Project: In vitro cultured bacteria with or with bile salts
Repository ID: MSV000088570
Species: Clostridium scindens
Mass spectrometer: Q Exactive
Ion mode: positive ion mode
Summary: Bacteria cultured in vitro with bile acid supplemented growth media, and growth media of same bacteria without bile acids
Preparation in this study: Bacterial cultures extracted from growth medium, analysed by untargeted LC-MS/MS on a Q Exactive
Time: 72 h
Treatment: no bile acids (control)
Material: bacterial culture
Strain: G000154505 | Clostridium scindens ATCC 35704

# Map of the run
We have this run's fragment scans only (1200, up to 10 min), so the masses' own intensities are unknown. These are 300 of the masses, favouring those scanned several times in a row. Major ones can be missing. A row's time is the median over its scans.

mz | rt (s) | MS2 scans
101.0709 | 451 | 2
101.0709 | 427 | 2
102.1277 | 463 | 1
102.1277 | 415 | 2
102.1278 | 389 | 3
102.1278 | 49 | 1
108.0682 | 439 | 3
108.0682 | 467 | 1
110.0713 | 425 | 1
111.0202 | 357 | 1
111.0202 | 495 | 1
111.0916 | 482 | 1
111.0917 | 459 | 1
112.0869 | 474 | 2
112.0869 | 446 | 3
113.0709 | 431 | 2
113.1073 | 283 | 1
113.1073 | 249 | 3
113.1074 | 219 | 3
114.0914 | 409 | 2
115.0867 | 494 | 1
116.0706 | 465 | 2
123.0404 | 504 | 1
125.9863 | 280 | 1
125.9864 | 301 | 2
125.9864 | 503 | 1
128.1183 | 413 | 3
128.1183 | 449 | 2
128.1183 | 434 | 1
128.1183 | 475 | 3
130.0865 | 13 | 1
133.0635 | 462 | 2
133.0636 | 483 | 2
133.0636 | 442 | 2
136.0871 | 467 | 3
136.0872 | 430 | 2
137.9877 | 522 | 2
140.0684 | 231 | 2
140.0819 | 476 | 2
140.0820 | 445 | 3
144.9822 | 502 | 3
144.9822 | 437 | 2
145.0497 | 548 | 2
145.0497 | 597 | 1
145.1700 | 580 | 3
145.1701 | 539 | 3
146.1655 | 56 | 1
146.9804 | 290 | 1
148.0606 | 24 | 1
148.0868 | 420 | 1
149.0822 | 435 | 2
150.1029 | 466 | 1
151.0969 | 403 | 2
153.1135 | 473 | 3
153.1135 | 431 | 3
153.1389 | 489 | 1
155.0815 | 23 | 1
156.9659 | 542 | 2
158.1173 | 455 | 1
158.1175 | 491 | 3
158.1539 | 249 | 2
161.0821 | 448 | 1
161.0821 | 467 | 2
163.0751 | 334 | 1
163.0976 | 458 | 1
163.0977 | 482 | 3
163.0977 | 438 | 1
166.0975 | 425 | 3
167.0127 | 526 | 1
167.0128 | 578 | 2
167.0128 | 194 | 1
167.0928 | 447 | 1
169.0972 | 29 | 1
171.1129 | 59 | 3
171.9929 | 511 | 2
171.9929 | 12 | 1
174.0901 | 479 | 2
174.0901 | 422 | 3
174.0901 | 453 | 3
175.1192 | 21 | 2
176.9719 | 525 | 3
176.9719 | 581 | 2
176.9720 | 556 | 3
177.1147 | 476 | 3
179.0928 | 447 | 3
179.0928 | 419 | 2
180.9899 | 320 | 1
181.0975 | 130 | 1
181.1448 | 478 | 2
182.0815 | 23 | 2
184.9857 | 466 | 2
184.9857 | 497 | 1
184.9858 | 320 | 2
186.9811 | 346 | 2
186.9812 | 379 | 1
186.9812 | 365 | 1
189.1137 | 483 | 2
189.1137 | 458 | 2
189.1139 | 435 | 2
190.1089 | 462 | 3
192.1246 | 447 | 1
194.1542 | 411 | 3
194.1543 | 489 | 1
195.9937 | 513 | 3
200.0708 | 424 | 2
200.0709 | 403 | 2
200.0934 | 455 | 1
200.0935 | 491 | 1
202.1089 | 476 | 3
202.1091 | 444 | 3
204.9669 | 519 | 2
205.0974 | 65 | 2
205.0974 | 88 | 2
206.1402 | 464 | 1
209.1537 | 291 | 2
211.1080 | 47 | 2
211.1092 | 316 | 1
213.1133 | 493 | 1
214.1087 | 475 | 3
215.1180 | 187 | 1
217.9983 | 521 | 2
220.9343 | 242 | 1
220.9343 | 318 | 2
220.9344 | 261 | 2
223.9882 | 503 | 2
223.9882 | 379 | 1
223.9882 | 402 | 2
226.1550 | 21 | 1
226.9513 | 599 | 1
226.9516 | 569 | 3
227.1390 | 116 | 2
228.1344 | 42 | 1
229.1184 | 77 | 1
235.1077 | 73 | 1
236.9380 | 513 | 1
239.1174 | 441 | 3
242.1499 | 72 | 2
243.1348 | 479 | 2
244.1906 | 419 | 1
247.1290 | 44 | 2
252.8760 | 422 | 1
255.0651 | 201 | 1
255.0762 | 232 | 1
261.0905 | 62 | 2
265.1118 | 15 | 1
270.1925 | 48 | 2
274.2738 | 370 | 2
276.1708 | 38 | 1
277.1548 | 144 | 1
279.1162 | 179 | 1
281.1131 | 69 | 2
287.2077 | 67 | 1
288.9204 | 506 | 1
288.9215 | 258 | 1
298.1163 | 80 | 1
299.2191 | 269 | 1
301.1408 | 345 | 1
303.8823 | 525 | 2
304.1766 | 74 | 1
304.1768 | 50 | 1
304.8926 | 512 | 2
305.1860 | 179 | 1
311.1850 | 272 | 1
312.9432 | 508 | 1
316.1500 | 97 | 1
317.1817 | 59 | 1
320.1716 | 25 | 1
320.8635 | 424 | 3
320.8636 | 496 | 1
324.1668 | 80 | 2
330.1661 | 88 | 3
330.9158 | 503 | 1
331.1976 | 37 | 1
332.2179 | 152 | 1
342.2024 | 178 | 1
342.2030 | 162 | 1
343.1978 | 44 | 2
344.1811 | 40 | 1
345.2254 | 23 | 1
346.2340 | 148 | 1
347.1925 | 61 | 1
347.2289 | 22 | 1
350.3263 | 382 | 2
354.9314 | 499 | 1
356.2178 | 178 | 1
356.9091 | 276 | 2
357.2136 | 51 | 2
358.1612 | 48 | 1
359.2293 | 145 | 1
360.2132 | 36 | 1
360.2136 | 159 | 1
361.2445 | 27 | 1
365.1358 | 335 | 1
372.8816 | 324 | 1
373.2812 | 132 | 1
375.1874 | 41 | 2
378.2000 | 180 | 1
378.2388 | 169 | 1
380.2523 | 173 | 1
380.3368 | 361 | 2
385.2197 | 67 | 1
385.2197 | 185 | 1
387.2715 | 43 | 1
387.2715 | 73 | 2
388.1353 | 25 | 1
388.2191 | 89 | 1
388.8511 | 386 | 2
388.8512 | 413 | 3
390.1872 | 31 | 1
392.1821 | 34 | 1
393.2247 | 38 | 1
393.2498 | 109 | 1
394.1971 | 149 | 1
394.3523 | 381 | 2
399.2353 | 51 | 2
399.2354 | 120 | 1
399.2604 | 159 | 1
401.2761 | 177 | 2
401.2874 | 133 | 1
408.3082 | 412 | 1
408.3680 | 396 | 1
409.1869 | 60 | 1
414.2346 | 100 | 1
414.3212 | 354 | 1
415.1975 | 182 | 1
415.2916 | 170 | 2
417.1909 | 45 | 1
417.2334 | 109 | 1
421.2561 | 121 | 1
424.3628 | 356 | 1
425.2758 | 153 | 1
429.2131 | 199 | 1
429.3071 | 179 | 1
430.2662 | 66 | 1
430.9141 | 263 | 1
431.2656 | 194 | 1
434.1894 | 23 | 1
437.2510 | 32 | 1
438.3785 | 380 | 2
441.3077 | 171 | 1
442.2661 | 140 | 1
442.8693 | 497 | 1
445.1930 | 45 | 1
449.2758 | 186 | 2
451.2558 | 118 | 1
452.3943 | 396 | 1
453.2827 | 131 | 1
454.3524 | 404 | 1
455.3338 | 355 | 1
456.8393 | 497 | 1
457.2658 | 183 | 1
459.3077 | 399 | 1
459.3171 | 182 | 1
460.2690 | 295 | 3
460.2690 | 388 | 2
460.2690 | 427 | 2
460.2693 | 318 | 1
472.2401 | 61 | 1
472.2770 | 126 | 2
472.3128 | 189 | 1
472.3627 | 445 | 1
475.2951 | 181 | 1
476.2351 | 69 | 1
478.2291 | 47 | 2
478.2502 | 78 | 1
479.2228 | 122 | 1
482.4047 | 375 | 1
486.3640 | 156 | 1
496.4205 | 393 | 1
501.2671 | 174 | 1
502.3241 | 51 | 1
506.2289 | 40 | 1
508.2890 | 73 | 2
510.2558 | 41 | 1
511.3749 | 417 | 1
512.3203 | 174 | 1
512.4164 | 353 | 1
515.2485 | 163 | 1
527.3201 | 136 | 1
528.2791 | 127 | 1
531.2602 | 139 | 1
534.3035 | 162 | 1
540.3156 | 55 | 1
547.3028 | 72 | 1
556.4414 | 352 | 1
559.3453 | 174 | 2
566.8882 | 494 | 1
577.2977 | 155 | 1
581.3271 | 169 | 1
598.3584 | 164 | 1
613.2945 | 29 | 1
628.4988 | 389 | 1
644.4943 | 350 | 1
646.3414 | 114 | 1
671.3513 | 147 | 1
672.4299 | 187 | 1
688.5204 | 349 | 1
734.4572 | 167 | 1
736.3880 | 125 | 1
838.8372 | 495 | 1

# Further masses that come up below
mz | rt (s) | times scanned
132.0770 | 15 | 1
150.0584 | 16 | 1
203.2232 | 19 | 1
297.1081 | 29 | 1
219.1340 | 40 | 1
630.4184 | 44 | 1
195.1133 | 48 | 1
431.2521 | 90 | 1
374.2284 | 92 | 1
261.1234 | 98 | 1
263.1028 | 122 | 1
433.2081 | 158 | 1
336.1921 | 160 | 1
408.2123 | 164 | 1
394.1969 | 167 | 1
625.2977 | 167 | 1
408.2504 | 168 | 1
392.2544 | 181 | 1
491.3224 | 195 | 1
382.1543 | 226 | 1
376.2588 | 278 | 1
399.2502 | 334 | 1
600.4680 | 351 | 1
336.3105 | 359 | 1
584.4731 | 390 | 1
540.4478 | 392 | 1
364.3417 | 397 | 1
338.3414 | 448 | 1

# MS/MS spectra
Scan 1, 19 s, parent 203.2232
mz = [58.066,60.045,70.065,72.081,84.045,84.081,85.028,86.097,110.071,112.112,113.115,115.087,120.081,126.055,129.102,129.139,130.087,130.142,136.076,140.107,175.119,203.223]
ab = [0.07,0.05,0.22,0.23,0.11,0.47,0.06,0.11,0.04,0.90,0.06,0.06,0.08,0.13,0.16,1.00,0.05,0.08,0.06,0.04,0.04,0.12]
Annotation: [M+H]+ of C10H26N4, probably Spermine, NCCCNCCCCNCCCN. Estimated probability 0.82.
Structure candidates for C10H26N4 [M+H]+, most likely first: Spermine, NCCCNCCCCNCCCN: 82%; none of these: 18%

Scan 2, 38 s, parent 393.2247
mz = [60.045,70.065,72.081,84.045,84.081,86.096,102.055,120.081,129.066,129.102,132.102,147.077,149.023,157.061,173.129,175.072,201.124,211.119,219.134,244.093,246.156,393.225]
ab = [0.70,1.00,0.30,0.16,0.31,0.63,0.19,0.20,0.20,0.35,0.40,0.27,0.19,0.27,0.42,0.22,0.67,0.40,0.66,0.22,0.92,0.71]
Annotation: [M+H]+ of C18H28N6O4; a weak lead is Ala-Arg-Phe, CC(N)C(=O)NC(CCCN=C(N)N)C(=O)NC(Cc1ccccc1)C(=O)O or something close to it. Estimated probability 0.52.
Structure candidates for C18H28N6O4 [M+H]+, most likely first: Ala-Arg-Phe, CC(N)C(=O)NC(CCCN=C(N)N)C(=O)NC(Cc1ccccc1)C(=O)O: 18%; Phe-Ala-Arg, CC(NC(=O)C(N)Cc1ccccc1)C(=O)NC(CCCNC(=N)N)C(=O)O: 12%; none of these: 70%

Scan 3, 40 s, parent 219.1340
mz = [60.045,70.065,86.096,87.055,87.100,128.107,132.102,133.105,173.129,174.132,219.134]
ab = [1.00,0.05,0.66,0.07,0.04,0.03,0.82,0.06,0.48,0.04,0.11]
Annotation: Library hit: Serylleucine; C9H18N2O4; [M+H]+; CC(C)CC(NC(=O)C(N)CO)C(=O)O. A positional isomer or stereoisomer could give the same spectrum.

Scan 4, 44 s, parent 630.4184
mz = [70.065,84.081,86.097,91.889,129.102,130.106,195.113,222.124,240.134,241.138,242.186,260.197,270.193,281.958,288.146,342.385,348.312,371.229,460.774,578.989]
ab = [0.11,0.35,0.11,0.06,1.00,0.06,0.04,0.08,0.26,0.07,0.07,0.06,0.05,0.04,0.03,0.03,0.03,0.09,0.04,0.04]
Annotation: [M+H]+ of C29H55N7O8; a weak lead is CC(C)CC(N)C(=O)NC(CCCCN)C(=O)NC(CCC(=O)O)C(=O)NC(CCCCN)C(=O)NC(CC(C)C)C(=O)O or something close to it. Estimated probability 0.52.

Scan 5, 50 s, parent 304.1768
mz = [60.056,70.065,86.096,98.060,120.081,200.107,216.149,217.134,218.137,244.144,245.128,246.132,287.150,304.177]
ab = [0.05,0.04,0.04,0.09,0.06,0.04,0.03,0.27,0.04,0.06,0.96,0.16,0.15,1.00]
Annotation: [M+H]+ of C15H21N5O2; probably N=C(N)NCCCC1NC(=O)C(Cc2ccccc2)NC1=O or a near isomer. Estimated probability 0.76.

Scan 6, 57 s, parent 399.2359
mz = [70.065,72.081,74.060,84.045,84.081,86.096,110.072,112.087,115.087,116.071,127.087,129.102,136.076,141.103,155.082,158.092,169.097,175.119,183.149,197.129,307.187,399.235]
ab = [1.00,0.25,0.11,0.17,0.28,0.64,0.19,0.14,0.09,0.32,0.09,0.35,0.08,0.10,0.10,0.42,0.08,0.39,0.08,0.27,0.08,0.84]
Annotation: C17H30N6O5, [M+H]+: Pyroglutamylisoleucylarginine or an isomer (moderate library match). CCC(C)C(NC(=O)C1CCC(=O)N1)C(=O)NC(CCCN=C(N)N)C(=O)O

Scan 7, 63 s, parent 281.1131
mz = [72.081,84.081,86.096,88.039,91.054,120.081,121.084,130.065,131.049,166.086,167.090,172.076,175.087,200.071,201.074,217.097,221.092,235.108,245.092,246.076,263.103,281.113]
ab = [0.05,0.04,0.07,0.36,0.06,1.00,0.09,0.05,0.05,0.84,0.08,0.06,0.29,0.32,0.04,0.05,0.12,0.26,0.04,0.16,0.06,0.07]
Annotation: C13H16N2O5, seen as [M+H]+. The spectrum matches Asp-Phe, NC(CC(=O)O)C(O)=NC(Cc1ccccc1)C(=O)O (MSI level 2).

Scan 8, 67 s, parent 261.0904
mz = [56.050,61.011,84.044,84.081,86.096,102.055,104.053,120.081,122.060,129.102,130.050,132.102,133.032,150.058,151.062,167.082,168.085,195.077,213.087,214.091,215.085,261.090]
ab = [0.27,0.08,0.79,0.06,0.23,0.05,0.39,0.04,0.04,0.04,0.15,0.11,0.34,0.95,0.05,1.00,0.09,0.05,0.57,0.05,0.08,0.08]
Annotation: Neutral formula C10H16N2O4S ([M+H]+); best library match PyroGlu-Met, SMILES CSCCC(NC(=O)C1CCC(=O)N1)C(=O)O.

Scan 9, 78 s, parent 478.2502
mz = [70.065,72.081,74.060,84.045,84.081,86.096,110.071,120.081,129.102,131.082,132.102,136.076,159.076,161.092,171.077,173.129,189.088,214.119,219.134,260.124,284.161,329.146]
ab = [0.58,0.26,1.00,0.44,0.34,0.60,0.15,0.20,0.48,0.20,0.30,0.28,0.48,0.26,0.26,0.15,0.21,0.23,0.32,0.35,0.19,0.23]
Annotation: [M+H]+ of C19H35N5O9; a weak lead is CCC(C)C(NC(=O)C(CO)NC(=O)C(C)N)C(=O)NC(C(=O)NC(CO)C(=O)O)C(C)O or something close to it. Estimated probability 0.51.

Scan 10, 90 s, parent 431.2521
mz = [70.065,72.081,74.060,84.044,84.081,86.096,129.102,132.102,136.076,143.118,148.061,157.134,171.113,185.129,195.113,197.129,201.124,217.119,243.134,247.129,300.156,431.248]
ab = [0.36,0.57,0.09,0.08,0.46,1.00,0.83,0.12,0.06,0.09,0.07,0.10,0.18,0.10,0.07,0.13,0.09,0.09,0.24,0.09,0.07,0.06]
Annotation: [M+H]+ of C19H34N4O7; a weak lead is CCC(C)C(N)C(=O)NC(C)C(=O)NC(C(=O)NC(CCC(=O)O)C(=O)O)C(C)C or something close to it. Estimated probability 0.51.

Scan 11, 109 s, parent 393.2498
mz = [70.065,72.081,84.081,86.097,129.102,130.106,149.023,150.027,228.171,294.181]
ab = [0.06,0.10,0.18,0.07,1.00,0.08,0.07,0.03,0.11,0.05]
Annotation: [M+H]+ of C20H32N4O4; a weak lead is Val-Lys-Phe, CC(C)C(N)C(=O)NC(CCCCN)C(=O)NC(Cc1ccccc1)C(=O)O or something close to it. Estimated probability 0.60.

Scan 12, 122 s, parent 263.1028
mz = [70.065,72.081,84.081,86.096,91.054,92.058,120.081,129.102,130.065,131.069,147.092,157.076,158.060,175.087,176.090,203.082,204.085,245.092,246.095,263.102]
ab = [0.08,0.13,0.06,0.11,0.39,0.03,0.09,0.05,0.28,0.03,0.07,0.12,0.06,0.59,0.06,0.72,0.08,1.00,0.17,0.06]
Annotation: [M+H]+ of C13H14N2O4; a weak lead is O=C(O)CC1NC(=O)C(Cc2ccccc2)NC1=O or something close to it. Estimated probability 0.63. Class: Carboxylic acids and derivatives.

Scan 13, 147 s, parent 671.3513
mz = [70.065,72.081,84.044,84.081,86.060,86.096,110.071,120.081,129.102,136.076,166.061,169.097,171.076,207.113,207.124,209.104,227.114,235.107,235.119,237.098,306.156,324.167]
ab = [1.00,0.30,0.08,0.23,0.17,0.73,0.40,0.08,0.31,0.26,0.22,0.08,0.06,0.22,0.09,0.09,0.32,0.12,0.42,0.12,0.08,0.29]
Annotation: [M+H]+ of C32H46N8O8; a weak lead is Tyr-Ala-Leu-Pro-His-Ala, CC(C)CC(NC(=O)C(C)NC(=O)C(N)Cc1ccc(O)cc1)C(=O)N1CCCC1C(=O)NC(Cc1cnc[nH]1)C(=O)NC(C)C(=O)O or something close to it. Estimated probability 0.51.
Structure candidates for C32H46N8O8 [M+H]+, most likely first: Tyr-Ala-Leu-Pro-His-Ala, CC(C)CC(NC(=O)C(C)NC(=O)C(N)Cc1ccc(O)cc1)C(=O)N1CCCC1C(=O)NC(Cc1cnc[nH]1)C(=O)NC(C)C(=O)O: 24%; none of these: 76%

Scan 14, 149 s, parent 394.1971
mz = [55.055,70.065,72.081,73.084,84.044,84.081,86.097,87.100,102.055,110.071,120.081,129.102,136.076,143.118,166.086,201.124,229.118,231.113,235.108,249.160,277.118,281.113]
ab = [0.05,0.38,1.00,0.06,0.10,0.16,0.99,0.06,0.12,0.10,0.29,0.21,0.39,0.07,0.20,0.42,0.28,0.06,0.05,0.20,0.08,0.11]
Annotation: C19H27N3O6, [M+H]+: Glu-Val-Phe or an isomer (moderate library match). CC(C)C(NC(=O)C(N)CCC(=O)O)C(=O)NC(Cc1ccccc1)C(=O)O

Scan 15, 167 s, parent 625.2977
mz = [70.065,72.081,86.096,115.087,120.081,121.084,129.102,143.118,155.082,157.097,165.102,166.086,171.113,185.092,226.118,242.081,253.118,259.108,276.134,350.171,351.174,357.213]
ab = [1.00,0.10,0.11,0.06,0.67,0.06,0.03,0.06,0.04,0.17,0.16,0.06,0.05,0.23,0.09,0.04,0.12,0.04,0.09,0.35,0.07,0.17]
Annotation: [M+H]+ of C31H40N6O8; a weak lead is NC(=O)CCC(NC(=O)C(N)Cc1ccccc1)C(=O)N1CCCC1C(=O)NC(CO)C(=O)NC(Cc1ccccc1)C(=O)O or something close to it. Estimated probability 0.60.

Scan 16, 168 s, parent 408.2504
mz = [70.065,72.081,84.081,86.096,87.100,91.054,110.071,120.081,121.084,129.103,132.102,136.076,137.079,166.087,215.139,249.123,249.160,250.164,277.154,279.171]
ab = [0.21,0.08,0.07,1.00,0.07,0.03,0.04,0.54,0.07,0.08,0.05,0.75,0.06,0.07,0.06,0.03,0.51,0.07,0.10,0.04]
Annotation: [M+H]+ of C21H33N3O5; a weak lead is Tyr-Leu-Ile, CCC(C)C(NC(=O)C(CC(C)C)NC(=O)C(N)Cc1ccc(O)cc1)C(=O)O or something close to it. Estimated probability 0.52.

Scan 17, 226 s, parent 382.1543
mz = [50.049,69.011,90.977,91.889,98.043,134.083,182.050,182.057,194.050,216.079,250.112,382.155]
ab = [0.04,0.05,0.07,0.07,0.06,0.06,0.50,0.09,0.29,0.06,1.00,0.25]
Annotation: [M+H]+ of C16H23N5O4S, probably CSc1nc(NCC=C(C)C)c2ncn(C3OC(CO)C(O)C3O)c2n1. Estimated probability 0.75.
Structure candidates for C16H23N5O4S [M+H]+, most likely first: CSc1nc(NCC=C(C)C)c2ncn(C3OC(CO)C(O)C3O)c2n1: 75%; none of these: 25%

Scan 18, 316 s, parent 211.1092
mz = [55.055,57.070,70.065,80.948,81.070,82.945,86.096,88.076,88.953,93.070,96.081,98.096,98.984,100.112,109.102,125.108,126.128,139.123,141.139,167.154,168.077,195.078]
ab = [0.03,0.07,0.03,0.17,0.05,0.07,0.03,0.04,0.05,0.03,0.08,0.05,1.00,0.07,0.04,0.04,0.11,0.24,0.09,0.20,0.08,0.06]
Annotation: [M+H]+ of C8H19O4P; a weak lead is Di-n-butyl phosphate, CCCCOP(=O)(O)OCCCC or something close to it. Estimated probability 0.67.
Structure candidates for C8H19O4P [M+H]+, most likely first: Di-n-butyl phosphate, CCCCOP(=O)(O)OCCCC: 41%; 2-Ethylhexyl dihydrogen phosphate, CCCCC(CC)COP(=O)(O)O: 8%; Octyl dihydrogen phosphate, CCCCCCCCOP(=O)(O)O: 6%; none of these: 45%

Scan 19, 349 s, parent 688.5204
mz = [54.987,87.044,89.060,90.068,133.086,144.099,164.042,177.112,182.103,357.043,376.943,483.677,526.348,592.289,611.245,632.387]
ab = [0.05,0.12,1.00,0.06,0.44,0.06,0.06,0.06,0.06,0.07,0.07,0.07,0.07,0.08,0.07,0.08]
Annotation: [M+NH4]+ of C34H70O12; a weak lead is CCCCCCCCCCCCOCCOCCOCCOCCOCCOCCOCCOCCOCCOCCOCCO or something close to it. Estimated probability 0.64.

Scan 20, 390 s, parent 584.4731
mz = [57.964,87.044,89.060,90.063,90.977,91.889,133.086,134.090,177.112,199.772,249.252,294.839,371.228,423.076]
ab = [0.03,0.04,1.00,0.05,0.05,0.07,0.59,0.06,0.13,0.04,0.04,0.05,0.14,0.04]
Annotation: [M+NH4]+ of C30H62O9; a weak lead is CCCCCCCCCCCCCCOCCOCCOCCOCCOCCOCCOCCOCCO or something close to it. Estimated probability 0.59.

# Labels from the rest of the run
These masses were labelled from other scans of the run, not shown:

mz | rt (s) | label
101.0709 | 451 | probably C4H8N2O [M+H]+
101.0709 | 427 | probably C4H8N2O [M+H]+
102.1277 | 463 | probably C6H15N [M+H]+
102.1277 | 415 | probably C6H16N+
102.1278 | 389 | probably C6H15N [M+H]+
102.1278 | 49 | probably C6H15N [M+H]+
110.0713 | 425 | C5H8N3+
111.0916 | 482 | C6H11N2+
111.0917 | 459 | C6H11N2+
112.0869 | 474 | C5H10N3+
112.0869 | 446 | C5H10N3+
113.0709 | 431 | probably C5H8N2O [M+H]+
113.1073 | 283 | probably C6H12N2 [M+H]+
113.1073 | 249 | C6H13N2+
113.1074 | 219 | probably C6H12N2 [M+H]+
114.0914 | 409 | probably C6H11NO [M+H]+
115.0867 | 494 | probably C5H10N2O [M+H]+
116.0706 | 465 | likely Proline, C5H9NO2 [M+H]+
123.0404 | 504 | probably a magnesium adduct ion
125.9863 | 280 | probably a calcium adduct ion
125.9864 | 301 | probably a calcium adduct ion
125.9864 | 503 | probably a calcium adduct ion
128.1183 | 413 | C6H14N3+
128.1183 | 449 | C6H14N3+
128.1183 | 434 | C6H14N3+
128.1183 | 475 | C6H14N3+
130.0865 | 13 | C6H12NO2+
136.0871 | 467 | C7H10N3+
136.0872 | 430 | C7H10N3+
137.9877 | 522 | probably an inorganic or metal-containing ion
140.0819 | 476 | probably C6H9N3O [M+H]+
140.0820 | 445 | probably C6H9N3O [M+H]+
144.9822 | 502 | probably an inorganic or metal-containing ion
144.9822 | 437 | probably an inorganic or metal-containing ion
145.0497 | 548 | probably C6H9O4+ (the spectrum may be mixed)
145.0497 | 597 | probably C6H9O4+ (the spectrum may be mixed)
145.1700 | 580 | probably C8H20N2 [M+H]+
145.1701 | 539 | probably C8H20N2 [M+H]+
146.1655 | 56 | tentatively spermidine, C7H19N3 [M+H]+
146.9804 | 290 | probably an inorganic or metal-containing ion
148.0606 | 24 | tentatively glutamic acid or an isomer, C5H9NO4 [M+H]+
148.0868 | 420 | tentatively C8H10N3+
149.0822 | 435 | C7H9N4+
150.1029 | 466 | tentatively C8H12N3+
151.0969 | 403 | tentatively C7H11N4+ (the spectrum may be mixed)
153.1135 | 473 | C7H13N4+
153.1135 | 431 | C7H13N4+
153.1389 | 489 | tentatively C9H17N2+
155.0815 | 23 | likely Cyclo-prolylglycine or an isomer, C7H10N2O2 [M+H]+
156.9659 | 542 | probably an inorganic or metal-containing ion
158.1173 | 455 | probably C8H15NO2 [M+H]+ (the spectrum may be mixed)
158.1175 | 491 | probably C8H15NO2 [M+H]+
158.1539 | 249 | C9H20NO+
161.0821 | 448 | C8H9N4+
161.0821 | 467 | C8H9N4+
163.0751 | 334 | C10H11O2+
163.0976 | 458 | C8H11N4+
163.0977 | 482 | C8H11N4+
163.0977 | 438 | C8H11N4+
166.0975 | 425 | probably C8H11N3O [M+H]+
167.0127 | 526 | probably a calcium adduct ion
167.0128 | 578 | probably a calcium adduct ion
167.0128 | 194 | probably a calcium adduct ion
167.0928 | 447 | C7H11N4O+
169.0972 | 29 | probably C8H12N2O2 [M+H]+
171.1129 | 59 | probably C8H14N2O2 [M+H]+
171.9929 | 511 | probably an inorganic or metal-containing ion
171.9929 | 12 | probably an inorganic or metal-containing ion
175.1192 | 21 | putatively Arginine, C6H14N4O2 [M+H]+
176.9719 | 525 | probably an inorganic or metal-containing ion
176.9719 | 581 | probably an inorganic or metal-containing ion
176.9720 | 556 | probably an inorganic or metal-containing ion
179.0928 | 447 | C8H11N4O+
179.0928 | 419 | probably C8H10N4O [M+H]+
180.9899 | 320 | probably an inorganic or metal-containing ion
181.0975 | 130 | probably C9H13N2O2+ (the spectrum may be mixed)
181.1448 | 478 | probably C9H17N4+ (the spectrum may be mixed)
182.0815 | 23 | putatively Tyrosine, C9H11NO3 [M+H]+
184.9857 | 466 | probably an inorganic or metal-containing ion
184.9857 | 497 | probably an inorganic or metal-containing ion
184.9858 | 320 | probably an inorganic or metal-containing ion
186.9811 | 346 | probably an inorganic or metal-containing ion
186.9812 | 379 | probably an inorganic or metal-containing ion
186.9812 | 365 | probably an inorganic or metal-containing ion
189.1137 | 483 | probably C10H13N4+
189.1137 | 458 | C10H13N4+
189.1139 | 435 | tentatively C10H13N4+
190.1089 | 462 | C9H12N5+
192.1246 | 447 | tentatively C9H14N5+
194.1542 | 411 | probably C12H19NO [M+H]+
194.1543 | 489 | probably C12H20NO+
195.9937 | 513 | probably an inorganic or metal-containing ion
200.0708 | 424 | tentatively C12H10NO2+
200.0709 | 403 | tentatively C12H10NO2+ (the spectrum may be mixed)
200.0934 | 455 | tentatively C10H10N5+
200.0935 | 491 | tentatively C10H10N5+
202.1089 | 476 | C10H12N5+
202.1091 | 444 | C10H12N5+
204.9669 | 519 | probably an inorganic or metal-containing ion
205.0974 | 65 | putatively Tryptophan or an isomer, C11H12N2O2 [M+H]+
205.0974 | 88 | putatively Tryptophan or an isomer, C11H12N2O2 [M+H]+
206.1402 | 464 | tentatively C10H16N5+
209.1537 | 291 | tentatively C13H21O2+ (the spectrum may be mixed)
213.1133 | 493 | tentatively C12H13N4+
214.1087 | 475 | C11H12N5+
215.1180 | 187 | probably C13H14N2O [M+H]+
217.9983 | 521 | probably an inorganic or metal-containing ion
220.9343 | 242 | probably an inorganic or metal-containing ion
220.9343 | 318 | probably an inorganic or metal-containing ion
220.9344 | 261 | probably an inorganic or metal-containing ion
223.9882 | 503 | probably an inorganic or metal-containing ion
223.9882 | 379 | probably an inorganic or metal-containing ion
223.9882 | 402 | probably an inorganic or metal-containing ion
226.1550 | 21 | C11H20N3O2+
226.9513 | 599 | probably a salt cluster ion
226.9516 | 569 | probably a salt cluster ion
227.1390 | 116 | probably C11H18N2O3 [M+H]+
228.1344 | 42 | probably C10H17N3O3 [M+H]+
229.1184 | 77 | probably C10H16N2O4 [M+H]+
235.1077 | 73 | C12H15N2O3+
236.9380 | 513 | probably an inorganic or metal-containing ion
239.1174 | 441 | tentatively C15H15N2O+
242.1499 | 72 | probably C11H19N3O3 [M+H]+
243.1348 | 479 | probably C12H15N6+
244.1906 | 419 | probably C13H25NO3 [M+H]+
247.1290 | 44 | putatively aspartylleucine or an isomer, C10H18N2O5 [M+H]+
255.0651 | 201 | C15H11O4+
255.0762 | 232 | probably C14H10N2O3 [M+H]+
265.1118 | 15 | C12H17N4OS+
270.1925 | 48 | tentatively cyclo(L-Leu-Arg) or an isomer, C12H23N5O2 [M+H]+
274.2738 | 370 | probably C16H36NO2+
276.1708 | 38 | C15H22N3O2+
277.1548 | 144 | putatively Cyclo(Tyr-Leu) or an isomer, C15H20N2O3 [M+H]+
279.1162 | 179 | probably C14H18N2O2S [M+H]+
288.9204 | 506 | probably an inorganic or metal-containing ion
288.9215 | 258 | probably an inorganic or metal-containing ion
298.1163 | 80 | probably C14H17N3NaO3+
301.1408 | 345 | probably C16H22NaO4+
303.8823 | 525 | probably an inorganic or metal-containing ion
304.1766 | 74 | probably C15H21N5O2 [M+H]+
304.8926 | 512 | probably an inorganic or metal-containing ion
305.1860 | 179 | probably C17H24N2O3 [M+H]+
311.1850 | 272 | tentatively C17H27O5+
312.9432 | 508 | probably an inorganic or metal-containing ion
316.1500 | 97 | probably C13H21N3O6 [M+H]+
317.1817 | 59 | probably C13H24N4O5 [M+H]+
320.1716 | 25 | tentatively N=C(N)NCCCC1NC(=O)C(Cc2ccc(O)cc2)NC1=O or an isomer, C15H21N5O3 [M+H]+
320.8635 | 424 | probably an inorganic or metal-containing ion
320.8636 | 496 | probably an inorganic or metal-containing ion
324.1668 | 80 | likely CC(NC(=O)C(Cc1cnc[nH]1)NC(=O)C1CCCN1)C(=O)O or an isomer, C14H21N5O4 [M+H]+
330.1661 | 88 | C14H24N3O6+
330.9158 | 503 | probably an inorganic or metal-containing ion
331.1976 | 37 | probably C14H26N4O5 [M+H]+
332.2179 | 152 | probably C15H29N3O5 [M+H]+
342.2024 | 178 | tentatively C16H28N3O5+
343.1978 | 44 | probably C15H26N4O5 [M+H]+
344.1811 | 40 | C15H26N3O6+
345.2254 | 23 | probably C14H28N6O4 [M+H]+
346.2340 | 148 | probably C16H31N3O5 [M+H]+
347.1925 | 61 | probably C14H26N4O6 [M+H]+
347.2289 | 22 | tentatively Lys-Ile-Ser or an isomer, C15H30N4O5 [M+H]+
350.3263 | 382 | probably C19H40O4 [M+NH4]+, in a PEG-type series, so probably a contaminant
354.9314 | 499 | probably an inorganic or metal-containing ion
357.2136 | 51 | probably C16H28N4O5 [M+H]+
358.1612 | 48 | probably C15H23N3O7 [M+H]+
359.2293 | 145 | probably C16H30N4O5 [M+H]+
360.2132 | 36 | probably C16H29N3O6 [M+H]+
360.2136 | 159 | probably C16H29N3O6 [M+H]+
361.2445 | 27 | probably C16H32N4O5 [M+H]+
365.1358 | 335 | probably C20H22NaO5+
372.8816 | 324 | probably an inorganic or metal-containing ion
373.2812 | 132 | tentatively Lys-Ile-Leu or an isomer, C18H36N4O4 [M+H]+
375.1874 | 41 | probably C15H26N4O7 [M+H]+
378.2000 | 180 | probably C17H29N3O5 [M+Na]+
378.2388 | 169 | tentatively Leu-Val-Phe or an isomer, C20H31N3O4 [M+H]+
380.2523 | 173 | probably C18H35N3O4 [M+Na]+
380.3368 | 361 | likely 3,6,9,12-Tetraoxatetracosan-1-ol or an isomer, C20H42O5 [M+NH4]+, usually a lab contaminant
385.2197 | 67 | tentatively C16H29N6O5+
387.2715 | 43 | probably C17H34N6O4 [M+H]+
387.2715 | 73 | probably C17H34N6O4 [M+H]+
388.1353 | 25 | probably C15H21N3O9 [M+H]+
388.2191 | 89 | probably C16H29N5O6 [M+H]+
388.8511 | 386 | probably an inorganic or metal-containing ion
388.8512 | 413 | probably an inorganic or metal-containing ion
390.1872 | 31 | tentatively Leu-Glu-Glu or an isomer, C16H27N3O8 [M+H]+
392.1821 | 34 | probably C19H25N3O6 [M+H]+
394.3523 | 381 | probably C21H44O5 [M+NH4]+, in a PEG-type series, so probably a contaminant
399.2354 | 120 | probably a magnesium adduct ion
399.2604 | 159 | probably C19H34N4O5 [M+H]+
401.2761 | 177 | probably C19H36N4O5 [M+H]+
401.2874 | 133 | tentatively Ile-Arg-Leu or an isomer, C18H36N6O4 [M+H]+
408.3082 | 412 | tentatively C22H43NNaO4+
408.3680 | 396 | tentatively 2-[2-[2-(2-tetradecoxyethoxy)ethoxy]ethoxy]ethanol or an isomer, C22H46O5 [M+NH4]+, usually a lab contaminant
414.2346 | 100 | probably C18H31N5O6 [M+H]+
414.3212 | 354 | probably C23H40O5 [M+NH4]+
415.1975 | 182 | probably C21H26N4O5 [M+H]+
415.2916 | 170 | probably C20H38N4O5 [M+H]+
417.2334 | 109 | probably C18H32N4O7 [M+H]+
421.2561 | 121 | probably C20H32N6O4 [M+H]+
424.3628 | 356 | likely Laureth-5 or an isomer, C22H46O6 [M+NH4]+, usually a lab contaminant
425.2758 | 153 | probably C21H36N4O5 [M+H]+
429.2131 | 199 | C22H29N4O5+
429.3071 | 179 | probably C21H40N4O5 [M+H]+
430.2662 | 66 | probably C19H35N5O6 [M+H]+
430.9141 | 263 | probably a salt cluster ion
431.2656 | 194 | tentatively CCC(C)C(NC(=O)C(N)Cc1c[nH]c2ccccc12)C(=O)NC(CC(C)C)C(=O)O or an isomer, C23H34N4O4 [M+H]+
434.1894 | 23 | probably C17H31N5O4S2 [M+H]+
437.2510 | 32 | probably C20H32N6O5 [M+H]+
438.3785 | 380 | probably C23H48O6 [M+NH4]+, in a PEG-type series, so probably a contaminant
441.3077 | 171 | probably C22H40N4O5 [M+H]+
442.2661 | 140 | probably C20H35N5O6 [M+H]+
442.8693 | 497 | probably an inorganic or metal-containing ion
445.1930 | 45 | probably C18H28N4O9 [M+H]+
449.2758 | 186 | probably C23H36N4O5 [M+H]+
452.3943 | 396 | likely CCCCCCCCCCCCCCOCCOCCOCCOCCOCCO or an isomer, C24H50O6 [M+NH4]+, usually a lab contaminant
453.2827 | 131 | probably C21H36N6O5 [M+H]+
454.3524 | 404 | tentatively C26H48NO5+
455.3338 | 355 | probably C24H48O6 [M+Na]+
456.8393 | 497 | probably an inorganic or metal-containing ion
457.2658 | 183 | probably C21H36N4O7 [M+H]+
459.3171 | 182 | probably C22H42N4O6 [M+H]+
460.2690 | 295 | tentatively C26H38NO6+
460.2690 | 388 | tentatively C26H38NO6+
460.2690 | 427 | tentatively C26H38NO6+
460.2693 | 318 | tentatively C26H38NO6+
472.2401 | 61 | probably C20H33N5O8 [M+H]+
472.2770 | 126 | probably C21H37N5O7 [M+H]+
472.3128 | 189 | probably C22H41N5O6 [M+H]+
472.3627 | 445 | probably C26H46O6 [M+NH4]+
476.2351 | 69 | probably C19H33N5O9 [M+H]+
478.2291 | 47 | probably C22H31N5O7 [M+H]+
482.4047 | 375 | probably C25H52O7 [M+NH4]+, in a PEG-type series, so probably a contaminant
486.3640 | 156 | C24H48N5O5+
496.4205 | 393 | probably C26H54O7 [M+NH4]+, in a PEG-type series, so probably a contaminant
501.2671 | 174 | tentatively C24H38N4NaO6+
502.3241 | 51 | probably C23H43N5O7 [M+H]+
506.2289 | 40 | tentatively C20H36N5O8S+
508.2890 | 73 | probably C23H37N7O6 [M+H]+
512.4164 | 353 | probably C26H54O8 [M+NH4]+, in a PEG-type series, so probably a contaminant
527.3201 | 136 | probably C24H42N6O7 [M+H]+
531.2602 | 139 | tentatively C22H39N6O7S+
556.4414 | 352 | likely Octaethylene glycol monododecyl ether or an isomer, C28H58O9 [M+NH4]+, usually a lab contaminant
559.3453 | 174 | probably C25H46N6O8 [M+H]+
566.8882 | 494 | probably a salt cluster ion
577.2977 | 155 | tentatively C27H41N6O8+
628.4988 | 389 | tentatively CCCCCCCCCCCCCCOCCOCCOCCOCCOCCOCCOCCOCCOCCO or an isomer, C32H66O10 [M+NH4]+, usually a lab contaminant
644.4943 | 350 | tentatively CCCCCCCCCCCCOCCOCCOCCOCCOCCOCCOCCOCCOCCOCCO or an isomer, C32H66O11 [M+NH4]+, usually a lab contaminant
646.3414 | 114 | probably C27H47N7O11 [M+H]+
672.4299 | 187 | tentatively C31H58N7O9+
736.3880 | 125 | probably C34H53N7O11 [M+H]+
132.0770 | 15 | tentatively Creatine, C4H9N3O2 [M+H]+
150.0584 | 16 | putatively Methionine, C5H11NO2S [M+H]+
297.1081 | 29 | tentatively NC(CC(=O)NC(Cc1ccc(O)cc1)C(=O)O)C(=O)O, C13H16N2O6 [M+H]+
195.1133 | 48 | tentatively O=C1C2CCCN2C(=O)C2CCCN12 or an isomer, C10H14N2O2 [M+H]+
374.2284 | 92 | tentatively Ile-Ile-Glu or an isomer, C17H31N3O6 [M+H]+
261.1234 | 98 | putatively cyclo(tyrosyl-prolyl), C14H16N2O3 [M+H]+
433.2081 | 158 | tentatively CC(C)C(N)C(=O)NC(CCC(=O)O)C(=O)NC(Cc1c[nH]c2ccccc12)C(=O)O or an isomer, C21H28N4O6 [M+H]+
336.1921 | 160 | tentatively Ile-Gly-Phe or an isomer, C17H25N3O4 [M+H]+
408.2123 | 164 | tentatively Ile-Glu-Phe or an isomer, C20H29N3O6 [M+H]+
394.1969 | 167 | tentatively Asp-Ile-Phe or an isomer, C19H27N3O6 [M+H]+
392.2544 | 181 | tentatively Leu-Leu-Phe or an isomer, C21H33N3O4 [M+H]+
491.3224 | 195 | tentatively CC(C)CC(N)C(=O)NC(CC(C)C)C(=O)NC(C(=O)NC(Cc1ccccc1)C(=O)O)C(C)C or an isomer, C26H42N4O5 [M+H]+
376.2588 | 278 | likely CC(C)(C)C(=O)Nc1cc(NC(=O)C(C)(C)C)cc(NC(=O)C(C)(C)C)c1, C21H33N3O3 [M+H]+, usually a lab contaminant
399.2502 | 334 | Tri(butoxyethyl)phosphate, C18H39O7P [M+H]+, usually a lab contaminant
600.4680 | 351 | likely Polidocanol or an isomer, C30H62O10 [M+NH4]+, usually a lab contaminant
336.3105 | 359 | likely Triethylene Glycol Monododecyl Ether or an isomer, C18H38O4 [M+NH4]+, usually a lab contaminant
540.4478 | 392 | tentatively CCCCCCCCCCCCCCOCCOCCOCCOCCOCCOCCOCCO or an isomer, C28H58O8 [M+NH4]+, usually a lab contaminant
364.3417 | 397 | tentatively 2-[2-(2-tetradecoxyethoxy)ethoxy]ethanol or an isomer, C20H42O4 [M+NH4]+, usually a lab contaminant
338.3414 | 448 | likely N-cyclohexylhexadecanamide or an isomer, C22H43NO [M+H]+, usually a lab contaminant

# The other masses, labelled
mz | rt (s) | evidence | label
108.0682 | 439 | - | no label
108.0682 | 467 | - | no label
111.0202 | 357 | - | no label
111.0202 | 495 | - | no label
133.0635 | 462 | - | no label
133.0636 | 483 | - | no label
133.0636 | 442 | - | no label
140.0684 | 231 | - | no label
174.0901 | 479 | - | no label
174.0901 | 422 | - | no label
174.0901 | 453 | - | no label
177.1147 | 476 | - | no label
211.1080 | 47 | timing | probably [M+H-2H2O]+ of the molecule that gives 247.1290 (putatively aspartylleucine or an isomer)
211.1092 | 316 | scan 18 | tentatively Di-n-butyl phosphate or an isomer, C8H19O4P [M+H]+, usually a lab contaminant
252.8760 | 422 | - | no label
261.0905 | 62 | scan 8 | putatively PyroGlu-Met, C10H16N2O4S [M+H]+
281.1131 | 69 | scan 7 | putatively Asp-Phe, C13H16N2O5 [M+H]+
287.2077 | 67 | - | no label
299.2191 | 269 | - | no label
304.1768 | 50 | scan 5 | likely N=C(N)NCCCC1NC(=O)C(Cc2ccccc2)NC1=O or an isomer, C15H21N5O2 [M+H]+
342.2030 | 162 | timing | probably [M+H-H2O]+ of the molecule that gives 360.2136 (C16H29N3O6)
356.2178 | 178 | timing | probably [M+H]+ of the molecule that gives 378.2000 (C17H29N3O5)
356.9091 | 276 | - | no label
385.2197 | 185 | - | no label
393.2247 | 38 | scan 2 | tentatively Ala-Arg-Phe or an isomer, C18H28N6O4 [M+H]+
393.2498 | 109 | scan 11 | tentatively Val-Lys-Phe or an isomer, C20H32N4O4 [M+H]+
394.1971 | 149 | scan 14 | tentatively Glu-Val-Phe or an isomer, C19H27N3O6 [M+H]+
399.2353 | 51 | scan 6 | tentatively Pyroglutamylisoleucylarginine or an isomer, C17H30N6O5 [M+H]+
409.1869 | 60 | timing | probably [2M+H]+ of the molecule that gives 205.0974 (putatively Tryptophan or an isomer)
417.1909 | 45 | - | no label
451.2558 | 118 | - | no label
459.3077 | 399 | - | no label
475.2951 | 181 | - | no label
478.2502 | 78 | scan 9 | tentatively CCC(C)C(NC(=O)C(CO)NC(=O)C(C)N)C(=O)NC(C(=O)NC(CO)C(=O)O)C(C)O or an isomer, C19H35N5O9 [M+H]+
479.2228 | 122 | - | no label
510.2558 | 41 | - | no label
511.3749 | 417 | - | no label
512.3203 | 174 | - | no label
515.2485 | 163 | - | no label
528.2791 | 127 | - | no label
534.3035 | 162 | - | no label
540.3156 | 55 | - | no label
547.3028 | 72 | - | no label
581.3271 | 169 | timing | probably [M+Na]+ of the molecule that gives 559.3453 (C25H46N6O8)
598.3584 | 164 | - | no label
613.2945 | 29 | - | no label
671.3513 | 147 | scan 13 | tentatively Tyr-Ala-Leu-Pro-His-Ala or an isomer, C32H46N8O8 [M+H]+
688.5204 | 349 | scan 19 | tentatively CCCCCCCCCCCCOCCOCCOCCOCCOCCOCCOCCOCCOCCOCCOCCO or an isomer, C34H70O12 [M+NH4]+, usually a lab contaminant
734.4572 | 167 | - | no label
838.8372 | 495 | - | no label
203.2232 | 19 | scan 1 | likely Spermine, C10H26N4 [M+H]+
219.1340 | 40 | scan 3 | putatively Serylleucine or an isomer, C9H18N2O4 [M+H]+
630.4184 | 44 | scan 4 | tentatively CC(C)CC(N)C(=O)NC(CCCCN)C(=O)NC(CCC(=O)O)C(=O)NC(CCCCN)C(=O)NC(CC(C)C)C(=O)O or an isomer, C29H55N7O8 [M+H]+
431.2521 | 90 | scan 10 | tentatively CCC(C)C(N)C(=O)NC(C)C(=O)NC(C(=O)NC(CCC(=O)O)C(=O)O)C(C)C or an isomer, C19H34N4O7 [M+H]+
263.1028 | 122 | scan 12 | tentatively O=C(O)CC1NC(=O)C(Cc2ccccc2)NC1=O or an isomer, C13H14N2O4 [M+H]+
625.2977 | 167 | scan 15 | tentatively NC(=O)CCC(NC(=O)C(N)Cc1ccccc1)C(=O)N1CCCC1C(=O)NC(CO)C(=O)NC(Cc1ccccc1)C(=O)O or an isomer, C31H40N6O8 [M+H]+
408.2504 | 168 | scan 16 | tentatively Tyr-Leu-Ile or an isomer, C21H33N3O5 [M+H]+
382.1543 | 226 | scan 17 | likely CSc1nc(NCC=C(C)C)c2ncn(C3OC(CO)C(O)C3O)c2n1, C16H23N5O4S [M+H]+
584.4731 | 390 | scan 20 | tentatively CCCCCCCCCCCCCCOCCOCCOCCOCCOCCOCCOCCOCCO or an isomer, C30H62O9 [M+NH4]+, usually a lab contaminant

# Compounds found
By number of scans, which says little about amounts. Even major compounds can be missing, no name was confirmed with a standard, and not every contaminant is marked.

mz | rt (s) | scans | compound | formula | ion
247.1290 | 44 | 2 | putatively aspartylleucine or an isomer | C10H18N2O5 | [M+H]+
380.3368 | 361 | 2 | likely 3,6,9,12-Tetraoxatetracosan-1-ol or an isomer, usually a lab contaminant | C20H42O5 | [M+NH4]+
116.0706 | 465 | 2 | likely Proline | C5H9NO2 | [M+H]+
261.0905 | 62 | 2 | putatively PyroGlu-Met | C10H16N2O4S | [M+H]+
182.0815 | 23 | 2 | putatively Tyrosine | C9H11NO3 | [M+H]+
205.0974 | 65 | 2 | putatively Tryptophan or an isomer | C11H12N2O2 | [M+H]+
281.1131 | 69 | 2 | putatively Asp-Phe | C13H16N2O5 | [M+H]+
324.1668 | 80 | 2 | likely CC(NC(=O)C(Cc1cnc[nH]1)NC(=O)C1CCCN1)C(=O)O or an isomer | C14H21N5O4 | [M+H]+
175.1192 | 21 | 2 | putatively Arginine | C6H14N4O2 | [M+H]+
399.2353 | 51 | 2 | tentatively Pyroglutamylisoleucylarginine or an isomer | C17H30N6O5 | [M+H]+
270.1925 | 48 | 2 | tentatively cyclo(L-Leu-Arg) or an isomer | C12H23N5O2 | [M+H]+
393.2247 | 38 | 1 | tentatively Ala-Arg-Phe or an isomer | C18H28N6O4 | [M+H]+
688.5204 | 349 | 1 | tentatively CCCCCCCCCCCCOCCOCCOCCOCCOCCOCCOCCOCCOCCOCCOCCO or an isomer, usually a lab contaminant | C34H70O12 | [M+NH4]+
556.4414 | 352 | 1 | likely Octaethylene glycol monododecyl ether or an isomer, usually a lab contaminant | C28H58O9 | [M+NH4]+
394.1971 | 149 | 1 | tentatively Glu-Val-Phe or an isomer | C19H27N3O6 | [M+H]+
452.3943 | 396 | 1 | likely CCCCCCCCCCCCCCOCCOCCOCCOCCOCCO or an isomer, usually a lab contaminant | C24H50O6 | [M+NH4]+
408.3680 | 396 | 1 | tentatively 2-[2-[2-(2-tetradecoxyethoxy)ethoxy]ethoxy]ethanol or an isomer, usually a lab contaminant | C22H46O5 | [M+NH4]+
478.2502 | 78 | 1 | tentatively CCC(C)C(NC(=O)C(CO)NC(=O)C(C)N)C(=O)NC(C(=O)NC(CO)C(=O)O)C(C)O or an isomer | C19H35N5O9 | [M+H]+
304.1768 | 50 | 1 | likely N=C(N)NCCCC1NC(=O)C(Cc2ccccc2)NC1=O or an isomer | C15H21N5O2 | [M+H]+
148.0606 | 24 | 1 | tentatively glutamic acid or an isomer | C5H9NO4 | [M+H]+
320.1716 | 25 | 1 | tentatively N=C(N)NCCCC1NC(=O)C(Cc2ccc(O)cc2)NC1=O or an isomer | C15H21N5O3 | [M+H]+
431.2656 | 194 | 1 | tentatively CCC(C)C(NC(=O)C(N)Cc1c[nH]c2ccccc12)C(=O)NC(CC(C)C)C(=O)O or an isomer | C23H34N4O4 | [M+H]+
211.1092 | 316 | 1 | tentatively Di-n-butyl phosphate or an isomer, usually a lab contaminant | C8H19O4P | [M+H]+
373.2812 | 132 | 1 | tentatively Lys-Ile-Leu or an isomer | C18H36N4O4 | [M+H]+
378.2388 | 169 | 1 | tentatively Leu-Val-Phe or an isomer | C20H31N3O4 | [M+H]+
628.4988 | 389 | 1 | tentatively CCCCCCCCCCCCCCOCCOCCOCCOCCOCCOCCOCCOCCOCCO or an isomer, usually a lab contaminant | C32H66O10 | [M+NH4]+
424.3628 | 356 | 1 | likely Laureth-5 or an isomer, usually a lab contaminant | C22H46O6 | [M+NH4]+
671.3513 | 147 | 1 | tentatively Tyr-Ala-Leu-Pro-His-Ala or an isomer | C32H46N8O8 | [M+H]+
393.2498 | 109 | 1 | tentatively Val-Lys-Phe or an isomer | C20H32N4O4 | [M+H]+
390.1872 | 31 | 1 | tentatively Leu-Glu-Glu or an isomer | C16H27N3O8 | [M+H]+
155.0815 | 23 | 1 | likely Cyclo-prolylglycine or an isomer | C7H10N2O2 | [M+H]+
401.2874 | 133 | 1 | tentatively Ile-Arg-Leu or an isomer | C18H36N6O4 | [M+H]+
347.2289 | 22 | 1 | tentatively Lys-Ile-Ser or an isomer | C15H30N4O5 | [M+H]+
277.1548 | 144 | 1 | putatively Cyclo(Tyr-Leu) or an isomer | C15H20N2O3 | [M+H]+
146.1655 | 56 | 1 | tentatively spermidine | C7H19N3 | [M+H]+
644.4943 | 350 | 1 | tentatively CCCCCCCCCCCCOCCOCCOCCOCCOCCOCCOCCOCCOCCOCCO or an isomer, usually a lab contaminant | C32H66O11 | [M+NH4]+
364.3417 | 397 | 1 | tentatively 2-[2-(2-tetradecoxyethoxy)ethoxy]ethanol or an isomer, usually a lab contaminant | C20H42O4 | [M+NH4]+
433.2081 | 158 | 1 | tentatively CC(C)C(N)C(=O)NC(CCC(=O)O)C(=O)NC(Cc1c[nH]c2ccccc12)C(=O)O or an isomer | C21H28N4O6 | [M+H]+
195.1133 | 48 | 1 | tentatively O=C1C2CCCN2C(=O)C2CCCN12 or an isomer | C10H14N2O2 | [M+H]+
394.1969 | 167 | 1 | tentatively Asp-Ile-Phe or an isomer | C19H27N3O6 | [M+H]+
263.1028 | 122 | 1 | tentatively O=C(O)CC1NC(=O)C(Cc2ccccc2)NC1=O or an isomer | C13H14N2O4 | [M+H]+
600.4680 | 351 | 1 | likely Polidocanol or an isomer, usually a lab contaminant | C30H62O10 | [M+NH4]+
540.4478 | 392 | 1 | tentatively CCCCCCCCCCCCCCOCCOCCOCCOCCOCCOCCOCCO or an isomer, usually a lab contaminant | C28H58O8 | [M+NH4]+
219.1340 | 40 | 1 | putatively Serylleucine or an isomer | C9H18N2O4 | [M+H]+
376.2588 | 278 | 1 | likely CC(C)(C)C(=O)Nc1cc(NC(=O)C(C)(C)C)cc(NC(=O)C(C)(C)C)c1, usually a lab contaminant | C21H33N3O3 | [M+H]+
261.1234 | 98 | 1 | putatively cyclo(tyrosyl-prolyl) | C14H16N2O3 | [M+H]+
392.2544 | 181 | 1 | tentatively Leu-Leu-Phe or an isomer | C21H33N3O4 | [M+H]+
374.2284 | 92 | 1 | tentatively Ile-Ile-Glu or an isomer | C17H31N3O6 | [M+H]+
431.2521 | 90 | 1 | tentatively CCC(C)C(N)C(=O)NC(C)C(=O)NC(C(=O)NC(CCC(=O)O)C(=O)O)C(C)C or an isomer | C19H34N4O7 | [M+H]+
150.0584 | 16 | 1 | putatively Methionine | C5H11NO2S | [M+H]+
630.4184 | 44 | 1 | tentatively CC(C)CC(N)C(=O)NC(CCCCN)C(=O)NC(CCC(=O)O)C(=O)NC(CCCCN)C(=O)NC(CC(C)C)C(=O)O or an isomer | C29H55N7O8 | [M+H]+
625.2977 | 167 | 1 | tentatively NC(=O)CCC(NC(=O)C(N)Cc1ccccc1)C(=O)N1CCCC1C(=O)NC(CO)C(=O)NC(Cc1ccccc1)C(=O)O or an isomer | C31H40N6O8 | [M+H]+
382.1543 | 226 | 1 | likely CSc1nc(NCC=C(C)C)c2ncn(C3OC(CO)C(O)C3O)c2n1 | C16H23N5O4S | [M+H]+
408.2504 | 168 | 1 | tentatively Tyr-Leu-Ile or an isomer | C21H33N3O5 | [M+H]+
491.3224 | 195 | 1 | tentatively CC(C)CC(N)C(=O)NC(CC(C)C)C(=O)NC(C(=O)NC(Cc1ccccc1)C(=O)O)C(C)C or an isomer | C26H42N4O5 | [M+H]+
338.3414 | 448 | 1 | likely N-cyclohexylhexadecanamide or an isomer, usually a lab contaminant | C22H43NO | [M+H]+
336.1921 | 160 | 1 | tentatively Ile-Gly-Phe or an isomer | C17H25N3O4 | [M+H]+
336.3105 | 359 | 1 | likely Triethylene Glycol Monododecyl Ether or an isomer, usually a lab contaminant | C18H38O4 | [M+NH4]+
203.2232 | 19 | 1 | likely Spermine | C10H26N4 | [M+H]+
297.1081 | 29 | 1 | tentatively NC(CC(=O)NC(Cc1ccc(O)cc1)C(=O)O)C(=O)O | C13H16N2O6 | [M+H]+
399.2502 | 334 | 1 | Tri(butoxyethyl)phosphate, usually a lab contaminant | C18H39O7P | [M+H]+
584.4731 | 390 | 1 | tentatively CCCCCCCCCCCCCCOCCOCCOCCOCCOCCOCCOCCOCCO or an isomer, usually a lab contaminant | C30H62O9 | [M+NH4]+
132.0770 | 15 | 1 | tentatively Creatine | C4H9N3O2 | [M+H]+
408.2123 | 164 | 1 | tentatively Ile-Glu-Phe or an isomer | C20H29N3O6 | [M+H]+